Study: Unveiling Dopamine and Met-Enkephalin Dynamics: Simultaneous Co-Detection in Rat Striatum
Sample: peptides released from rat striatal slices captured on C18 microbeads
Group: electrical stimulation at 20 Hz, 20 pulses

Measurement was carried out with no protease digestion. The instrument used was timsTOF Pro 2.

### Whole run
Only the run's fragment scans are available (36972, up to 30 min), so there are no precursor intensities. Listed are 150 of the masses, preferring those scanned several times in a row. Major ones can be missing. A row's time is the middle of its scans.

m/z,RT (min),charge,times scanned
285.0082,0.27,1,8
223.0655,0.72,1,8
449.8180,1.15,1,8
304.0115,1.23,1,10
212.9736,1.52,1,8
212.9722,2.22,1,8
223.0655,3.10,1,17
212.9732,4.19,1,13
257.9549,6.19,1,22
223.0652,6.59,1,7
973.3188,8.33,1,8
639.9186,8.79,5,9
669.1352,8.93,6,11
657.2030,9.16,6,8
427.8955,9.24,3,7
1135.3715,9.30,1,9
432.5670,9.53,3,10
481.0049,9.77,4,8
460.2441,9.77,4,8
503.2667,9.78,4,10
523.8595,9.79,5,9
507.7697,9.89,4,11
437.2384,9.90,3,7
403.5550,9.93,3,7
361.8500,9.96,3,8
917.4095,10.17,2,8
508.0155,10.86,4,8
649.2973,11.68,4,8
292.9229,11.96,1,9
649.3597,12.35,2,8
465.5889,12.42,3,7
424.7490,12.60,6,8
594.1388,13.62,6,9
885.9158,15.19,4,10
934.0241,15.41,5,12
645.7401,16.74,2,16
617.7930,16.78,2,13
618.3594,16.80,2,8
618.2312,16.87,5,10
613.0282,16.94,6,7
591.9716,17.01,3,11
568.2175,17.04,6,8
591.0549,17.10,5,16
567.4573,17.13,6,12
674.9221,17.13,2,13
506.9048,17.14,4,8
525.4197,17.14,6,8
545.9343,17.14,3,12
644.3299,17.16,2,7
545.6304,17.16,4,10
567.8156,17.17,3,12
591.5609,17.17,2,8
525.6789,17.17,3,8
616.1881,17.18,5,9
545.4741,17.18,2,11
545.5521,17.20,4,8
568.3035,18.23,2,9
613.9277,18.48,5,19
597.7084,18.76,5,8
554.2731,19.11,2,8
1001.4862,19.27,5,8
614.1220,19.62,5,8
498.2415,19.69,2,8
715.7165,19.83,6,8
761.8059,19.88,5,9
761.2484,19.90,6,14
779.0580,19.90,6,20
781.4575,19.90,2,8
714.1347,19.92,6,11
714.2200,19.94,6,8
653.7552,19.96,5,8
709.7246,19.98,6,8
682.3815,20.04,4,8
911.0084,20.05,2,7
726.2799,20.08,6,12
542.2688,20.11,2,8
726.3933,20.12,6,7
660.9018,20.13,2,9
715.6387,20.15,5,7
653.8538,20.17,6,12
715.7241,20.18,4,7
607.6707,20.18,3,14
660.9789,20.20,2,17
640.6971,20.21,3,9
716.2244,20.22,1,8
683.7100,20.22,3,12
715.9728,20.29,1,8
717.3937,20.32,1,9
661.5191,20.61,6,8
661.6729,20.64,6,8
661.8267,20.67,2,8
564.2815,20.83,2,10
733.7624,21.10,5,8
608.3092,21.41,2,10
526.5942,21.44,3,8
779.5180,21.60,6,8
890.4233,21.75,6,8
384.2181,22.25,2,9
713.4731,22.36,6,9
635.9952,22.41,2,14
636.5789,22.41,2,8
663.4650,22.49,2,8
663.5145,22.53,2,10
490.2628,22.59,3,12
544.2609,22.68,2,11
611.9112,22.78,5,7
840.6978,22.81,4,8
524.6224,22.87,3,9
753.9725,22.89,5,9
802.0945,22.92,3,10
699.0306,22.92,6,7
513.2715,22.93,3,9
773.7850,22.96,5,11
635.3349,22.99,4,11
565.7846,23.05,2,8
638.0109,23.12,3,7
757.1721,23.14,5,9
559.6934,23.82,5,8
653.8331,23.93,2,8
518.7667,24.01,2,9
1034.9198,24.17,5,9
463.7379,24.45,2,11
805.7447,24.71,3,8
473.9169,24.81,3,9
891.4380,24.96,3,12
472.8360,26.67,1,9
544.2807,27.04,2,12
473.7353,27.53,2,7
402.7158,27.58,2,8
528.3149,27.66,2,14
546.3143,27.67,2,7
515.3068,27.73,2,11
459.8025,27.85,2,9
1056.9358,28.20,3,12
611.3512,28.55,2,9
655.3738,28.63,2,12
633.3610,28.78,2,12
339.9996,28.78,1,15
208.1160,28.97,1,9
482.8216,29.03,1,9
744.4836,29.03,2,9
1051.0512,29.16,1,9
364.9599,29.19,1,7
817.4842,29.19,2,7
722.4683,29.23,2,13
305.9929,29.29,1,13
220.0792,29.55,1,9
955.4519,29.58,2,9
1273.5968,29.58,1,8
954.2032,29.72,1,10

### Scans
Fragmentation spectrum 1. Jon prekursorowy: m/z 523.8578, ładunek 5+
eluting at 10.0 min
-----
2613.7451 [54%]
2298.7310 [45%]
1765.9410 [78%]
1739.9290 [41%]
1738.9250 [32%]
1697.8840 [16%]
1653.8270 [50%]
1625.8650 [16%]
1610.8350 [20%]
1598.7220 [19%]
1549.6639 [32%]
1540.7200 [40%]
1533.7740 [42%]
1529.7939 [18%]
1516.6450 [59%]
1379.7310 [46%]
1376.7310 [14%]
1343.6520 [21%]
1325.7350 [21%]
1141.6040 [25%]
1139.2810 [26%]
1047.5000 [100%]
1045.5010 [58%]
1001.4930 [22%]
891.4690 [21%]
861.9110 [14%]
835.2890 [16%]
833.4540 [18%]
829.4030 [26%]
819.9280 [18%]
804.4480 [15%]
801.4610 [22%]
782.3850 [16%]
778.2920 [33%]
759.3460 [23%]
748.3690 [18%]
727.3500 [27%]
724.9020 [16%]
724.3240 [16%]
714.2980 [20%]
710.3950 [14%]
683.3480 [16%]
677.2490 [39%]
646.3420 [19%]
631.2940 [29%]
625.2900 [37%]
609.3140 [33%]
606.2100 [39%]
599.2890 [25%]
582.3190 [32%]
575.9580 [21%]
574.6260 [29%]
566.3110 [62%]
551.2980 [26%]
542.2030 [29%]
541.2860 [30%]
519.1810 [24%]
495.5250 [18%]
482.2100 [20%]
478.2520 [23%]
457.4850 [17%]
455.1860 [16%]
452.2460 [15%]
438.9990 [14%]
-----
Peak annotations: 455.1860 = y4-64 | 519.1810 = y4 | 541.2860 = b9^2+ | 606.2100 = y5 | 677.2490 = y6 | 710.3950 = b6 | 714.2980 = y7-64 | 778.2920 = y7 | 782.3850 = b21^3+ | 1516.6450 = y14-18 | 1653.8270 = b14
Peptide call: [Acetyl]-ASQKRPSQRHGSKYLATASTM[Oxidation]DH - probable, 90%
Source protein: Myelin basic protein (Mbp, P02688)

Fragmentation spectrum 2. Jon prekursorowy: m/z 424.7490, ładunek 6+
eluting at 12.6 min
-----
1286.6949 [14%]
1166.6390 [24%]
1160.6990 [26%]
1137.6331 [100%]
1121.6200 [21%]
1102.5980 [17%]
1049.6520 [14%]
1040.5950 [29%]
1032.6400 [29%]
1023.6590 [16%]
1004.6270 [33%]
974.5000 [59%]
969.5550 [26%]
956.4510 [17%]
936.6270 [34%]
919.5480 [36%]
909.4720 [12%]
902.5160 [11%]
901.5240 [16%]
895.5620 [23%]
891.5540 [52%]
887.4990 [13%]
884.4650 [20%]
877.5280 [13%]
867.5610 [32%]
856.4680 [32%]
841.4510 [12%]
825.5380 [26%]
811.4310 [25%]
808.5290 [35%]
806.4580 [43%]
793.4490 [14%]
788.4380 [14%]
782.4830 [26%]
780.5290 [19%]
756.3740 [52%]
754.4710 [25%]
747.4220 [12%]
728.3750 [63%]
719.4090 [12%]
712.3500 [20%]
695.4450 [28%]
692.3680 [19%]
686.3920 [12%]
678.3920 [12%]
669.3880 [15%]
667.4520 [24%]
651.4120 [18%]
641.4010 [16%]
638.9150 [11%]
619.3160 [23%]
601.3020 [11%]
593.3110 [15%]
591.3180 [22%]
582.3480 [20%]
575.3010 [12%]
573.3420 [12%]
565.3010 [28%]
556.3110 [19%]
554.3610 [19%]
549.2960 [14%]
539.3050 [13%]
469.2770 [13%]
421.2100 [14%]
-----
Peak annotations: 421.2100 = internal-YTR | 565.3010 = b5 | 573.3420 = internal-PAIKY | 692.3680 = y12^2+ | 695.4450 = internal-PSRKLI | 747.4220 = y13-18^2+ | 788.4380 = b7-18 | 793.4490 = y7-18 | 806.4580 = b7 | 811.4310 = y7 | 891.5540 = a8 | 901.5240 = b8-18 | 902.5160 = b8-17 | 919.5480 = b8 | 956.4510 = y8-18 | 974.5000 = y8 | 1004.6270 = a9 | 1032.6400 = b9 | 1102.5980 = y9 | 1160.6990 = b10 | 1286.6949 = y11
Peptide call: HSPSRKLILKPAIKYTRPTHLS - probable, 90%
Source protein: Microtubule-associated protein 2 (Map2, P15146)

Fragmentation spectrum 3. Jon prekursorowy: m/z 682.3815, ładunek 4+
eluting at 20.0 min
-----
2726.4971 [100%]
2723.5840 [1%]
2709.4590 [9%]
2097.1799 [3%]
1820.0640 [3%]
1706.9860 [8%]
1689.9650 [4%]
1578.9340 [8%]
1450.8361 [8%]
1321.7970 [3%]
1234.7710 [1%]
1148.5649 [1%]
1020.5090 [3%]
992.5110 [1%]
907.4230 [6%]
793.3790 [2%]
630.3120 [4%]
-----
Peak annotations: 630.3120 = b6 | 793.3790 = b7 | 907.4230 = b8 | 992.5110 = a9 | 1020.5090 = b9 | 1148.5649 = b10 | 1234.7710 = y11 | 1321.7970 = y12 | 1450.8361 = y13 | 1578.9340 = y14 | 1689.9650 = y15-17 | 1706.9860 = y15 | 1820.0640 = y16 | 2097.1799 = y18 | 2726.4971 = parent
Peptide call: GRTLSDYNIQKESTLHLVLRLRGG - probable, 90%
Source protein: Ubiquitin-ribosomal protein eL40 fusion protein (Uba52, P62986) (or a close relative)

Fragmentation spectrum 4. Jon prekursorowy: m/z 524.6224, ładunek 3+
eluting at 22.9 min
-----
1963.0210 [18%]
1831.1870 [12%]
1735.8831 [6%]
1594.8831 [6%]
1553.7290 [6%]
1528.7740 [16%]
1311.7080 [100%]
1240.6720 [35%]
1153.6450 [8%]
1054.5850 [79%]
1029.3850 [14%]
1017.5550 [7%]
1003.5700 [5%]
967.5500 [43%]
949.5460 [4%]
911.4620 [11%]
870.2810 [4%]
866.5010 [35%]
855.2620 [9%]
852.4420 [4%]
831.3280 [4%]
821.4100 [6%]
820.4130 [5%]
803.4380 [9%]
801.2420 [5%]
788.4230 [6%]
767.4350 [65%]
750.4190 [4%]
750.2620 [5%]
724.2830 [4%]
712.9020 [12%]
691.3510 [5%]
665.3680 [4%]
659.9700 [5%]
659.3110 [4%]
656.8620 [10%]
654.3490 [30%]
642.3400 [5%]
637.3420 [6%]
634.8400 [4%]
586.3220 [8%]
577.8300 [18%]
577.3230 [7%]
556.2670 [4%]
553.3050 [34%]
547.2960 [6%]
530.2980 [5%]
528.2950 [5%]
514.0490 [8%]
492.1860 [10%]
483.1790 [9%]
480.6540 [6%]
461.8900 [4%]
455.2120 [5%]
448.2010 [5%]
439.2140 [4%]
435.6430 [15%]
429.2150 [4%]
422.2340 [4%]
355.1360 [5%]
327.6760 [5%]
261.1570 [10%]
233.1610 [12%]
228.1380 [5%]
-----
Peak annotations: 233.1610 = a2 | 261.1570 = b2 | 327.6760 = y5^2+ | 553.3050 = y4 | 577.3230 = y10^2+ | 654.3490 = y5 | 712.9020 = y13^2+ | 750.4190 = y6-17 | 767.4350 = y6 | 866.5010 = y7 | 949.5460 = y8-18 | 967.5500 = y8 | 1054.5850 = y9 | 1153.6450 = y10 | 1240.6720 = y11 | 1311.7080 = y12
Peptide call: FLASVSTVLTSKYR - confident, 99%
Source protein: Hemoglobin subunit alpha-1/2 (Hba1, P01946) (or a close relative)

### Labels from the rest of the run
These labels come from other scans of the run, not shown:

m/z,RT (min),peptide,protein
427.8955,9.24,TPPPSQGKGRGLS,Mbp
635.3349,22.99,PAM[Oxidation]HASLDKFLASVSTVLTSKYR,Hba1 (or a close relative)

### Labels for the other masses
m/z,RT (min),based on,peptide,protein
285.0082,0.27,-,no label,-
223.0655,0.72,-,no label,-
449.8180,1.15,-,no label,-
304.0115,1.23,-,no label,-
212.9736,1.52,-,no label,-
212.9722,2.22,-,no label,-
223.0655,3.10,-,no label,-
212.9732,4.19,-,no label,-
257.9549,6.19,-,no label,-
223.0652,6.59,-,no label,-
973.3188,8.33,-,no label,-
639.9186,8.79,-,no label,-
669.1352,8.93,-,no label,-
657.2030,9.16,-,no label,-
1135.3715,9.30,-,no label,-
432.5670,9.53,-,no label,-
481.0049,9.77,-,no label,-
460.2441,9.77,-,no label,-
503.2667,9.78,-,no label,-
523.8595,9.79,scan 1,[Acetyl]-ASQKRPSQRHGSKYLATASTM[Oxidation]DH,Mbp
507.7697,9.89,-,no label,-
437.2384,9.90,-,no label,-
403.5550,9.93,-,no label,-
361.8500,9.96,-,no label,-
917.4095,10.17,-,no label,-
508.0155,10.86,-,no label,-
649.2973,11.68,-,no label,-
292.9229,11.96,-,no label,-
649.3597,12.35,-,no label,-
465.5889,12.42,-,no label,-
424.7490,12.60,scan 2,HSPSRKLILKPAIKYTRPTHLS,Map2
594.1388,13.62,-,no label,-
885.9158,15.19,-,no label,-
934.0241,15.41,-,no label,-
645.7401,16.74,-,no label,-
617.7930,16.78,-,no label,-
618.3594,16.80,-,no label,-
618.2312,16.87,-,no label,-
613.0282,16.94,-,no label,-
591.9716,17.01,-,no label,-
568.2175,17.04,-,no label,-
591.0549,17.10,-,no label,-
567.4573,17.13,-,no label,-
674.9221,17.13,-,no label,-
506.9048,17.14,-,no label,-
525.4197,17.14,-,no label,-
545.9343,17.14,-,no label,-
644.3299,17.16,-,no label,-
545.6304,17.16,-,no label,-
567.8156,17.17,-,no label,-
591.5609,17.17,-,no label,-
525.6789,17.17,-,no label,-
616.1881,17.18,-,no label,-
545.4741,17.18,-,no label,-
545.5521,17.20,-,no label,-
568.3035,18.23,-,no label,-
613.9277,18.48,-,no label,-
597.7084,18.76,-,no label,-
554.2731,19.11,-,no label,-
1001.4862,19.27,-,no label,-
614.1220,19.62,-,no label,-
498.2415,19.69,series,"probably a PEG-type polymer or detergent, in a series with steps of C2H4O",-
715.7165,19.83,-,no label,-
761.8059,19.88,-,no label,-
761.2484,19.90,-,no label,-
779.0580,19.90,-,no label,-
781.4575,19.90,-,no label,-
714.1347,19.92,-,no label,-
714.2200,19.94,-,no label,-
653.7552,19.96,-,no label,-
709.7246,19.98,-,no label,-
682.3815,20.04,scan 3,GRTLSDYNIQKESTLHLVLRLRGG,Uba52 (or a close relative)
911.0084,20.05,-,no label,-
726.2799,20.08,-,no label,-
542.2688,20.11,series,"probably a PEG-type polymer or detergent, in a series with steps of C2H4O",-
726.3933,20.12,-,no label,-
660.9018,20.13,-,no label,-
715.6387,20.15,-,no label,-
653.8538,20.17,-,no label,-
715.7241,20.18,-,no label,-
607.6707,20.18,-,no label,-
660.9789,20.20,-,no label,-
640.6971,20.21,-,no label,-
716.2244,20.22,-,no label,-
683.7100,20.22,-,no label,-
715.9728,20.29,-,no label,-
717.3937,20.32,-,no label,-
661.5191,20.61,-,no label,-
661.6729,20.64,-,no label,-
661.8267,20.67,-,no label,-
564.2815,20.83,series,"probably a PEG-type polymer or detergent, in a series with steps of C2H4O",-
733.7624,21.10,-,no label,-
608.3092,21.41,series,"probably a PEG-type polymer or detergent, in a series with steps of C2H4O",-
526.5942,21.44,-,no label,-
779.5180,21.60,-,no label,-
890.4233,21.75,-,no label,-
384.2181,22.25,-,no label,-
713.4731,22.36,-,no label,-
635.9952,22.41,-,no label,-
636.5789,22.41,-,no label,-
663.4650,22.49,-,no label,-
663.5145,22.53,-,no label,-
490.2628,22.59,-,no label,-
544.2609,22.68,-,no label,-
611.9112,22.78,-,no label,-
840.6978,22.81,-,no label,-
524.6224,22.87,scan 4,FLASVSTVLTSKYR,Hba1 (or a close relative)
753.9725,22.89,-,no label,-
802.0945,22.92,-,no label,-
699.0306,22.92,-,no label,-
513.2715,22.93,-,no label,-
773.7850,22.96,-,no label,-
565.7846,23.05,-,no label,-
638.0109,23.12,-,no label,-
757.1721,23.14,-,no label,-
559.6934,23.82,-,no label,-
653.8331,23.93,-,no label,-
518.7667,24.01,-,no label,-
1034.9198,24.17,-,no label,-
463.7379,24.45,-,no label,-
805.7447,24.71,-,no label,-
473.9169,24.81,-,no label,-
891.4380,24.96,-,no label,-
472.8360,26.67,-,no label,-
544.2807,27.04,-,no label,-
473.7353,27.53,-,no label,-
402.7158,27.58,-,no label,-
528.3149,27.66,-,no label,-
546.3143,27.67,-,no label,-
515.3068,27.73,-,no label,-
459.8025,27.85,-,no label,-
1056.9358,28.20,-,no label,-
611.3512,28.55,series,"probably a PEG-type polymer or detergent, in a series with steps of C2H4O",-
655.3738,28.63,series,"probably a PEG-type polymer or detergent, in a series with steps of C2H4O",-
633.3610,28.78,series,"probably a PEG-type polymer or detergent, in a series with steps of C2H4O",-
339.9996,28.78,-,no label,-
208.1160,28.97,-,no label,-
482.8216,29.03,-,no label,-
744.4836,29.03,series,"probably a PEG-type polymer or detergent, in a series with steps of C2H4O",-
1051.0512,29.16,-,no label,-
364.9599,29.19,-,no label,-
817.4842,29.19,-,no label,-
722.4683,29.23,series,"probably a PEG-type polymer or detergent, in a series with steps of C2H4O",-
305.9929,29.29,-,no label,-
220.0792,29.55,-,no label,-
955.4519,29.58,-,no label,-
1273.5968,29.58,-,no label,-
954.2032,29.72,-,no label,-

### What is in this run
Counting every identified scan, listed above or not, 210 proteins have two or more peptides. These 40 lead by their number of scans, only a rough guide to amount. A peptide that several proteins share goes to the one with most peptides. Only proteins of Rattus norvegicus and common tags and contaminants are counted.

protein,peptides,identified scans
"Myelin basic protein (Mbp, P02688)",150,232
"Microtubule-associated protein 2 (Map2, P15146)",146,185
"Neurofilament medium polypeptide (Nefm, P12839)",70,100
"Hemoglobin subunit beta-1 (Hbb, P02091)",17,73
"Hemoglobin subunit alpha-1/2 (Hba1, P01946)",32,72
"Microtubule-associated protein 1A (Map1a, P34926)",56,66
"Neurofilament light polypeptide (Nefl, P19527)",41,63
"Microtubule-associated protein 1B (Map1b, P15205)",42,53
"Tubulin alpha-1B chain (Tuba1b, Q6P9V9)",36,43
"Dihydropyrimidinase-related protein 2 (Dpysl2, P47942)",29,42
"Alpha-internexin (Ina, P23565)",30,40
"Protein phosphatase 1 regulatory subunit 1B (Ppp1r1b, Q6J4I0)",32,39
"Glial fibrillary acidic protein (Gfap, P47819)",32,34
"A-kinase anchor protein 5 (Akap5, P24587)",22,31
"Thymosin beta-4 (Tmsb4x, P62329)",25,30
"Elongation factor 1-alpha 1 (Eef1a1, P62630)",19,29
"Reticulon-4 (Rtn4, Q9JK11)",24,27
"Neurogranin (Nrgn, Q04940)",22,27
"Microtubule-associated protein tau (Mapt, P19332)",23,26
"Neurofilament heavy polypeptide (Nefh, P16884)",20,26
"Ubiquitin-ribosomal protein eL40 fusion protein (Uba52, P62986) (or a close relative)",15,26
"Excitatory amino acid transporter 2 (Slc1a2, P31596)",16,22
"SH3 and multiple ankyrin repeat domains protein 3 (Shank3, Q9JLU4)",19,21
"Excitatory amino acid transporter 1 (Slc1a3, P24942)",14,20
"Beta-synuclein (Sncb, Q63754)",15,18
"Microtubule-associated protein 6 (Map6, Q63560)",14,18
"Gap junction alpha-1 protein (Gja1, P08050)",14,17
"Thymosin beta-10 (Tmsb10, P63312)",13,17
"Tubulin beta-5 chain (Tubb5, P69897)",13,16
"Erythrocyte membrane protein band 4.1-like 3 (Epb41l3, A6KF70)",14,15
"Calcium/calmodulin-dependent protein kinase type II subunit beta (Camk2b, P08413)",13,14
"Alpha-adducin (Add1, Q63028)",12,13
"Cholecystokinin (Cck, P01355)",12,13
"Dihydropyrimidinase-related protein 5 (Dpysl5, Q9JHU0)",11,13
"Beta-adducin (Add2, Q05764)",9,13
"Solute carrier family 12 member 5 (Slc12a5, Q63633)",9,13
"Stathmin (Stmn1, P13668)",12,12
"Protein phosphatase 3 catalytic subunit alpha (Ppp3ca, P63329)",11,12
"Synaptopodin (Synpo, Q9Z327)",11,11
"CD99 antigen-like protein 2 (Cd99l2, Q8R1R5)",10,11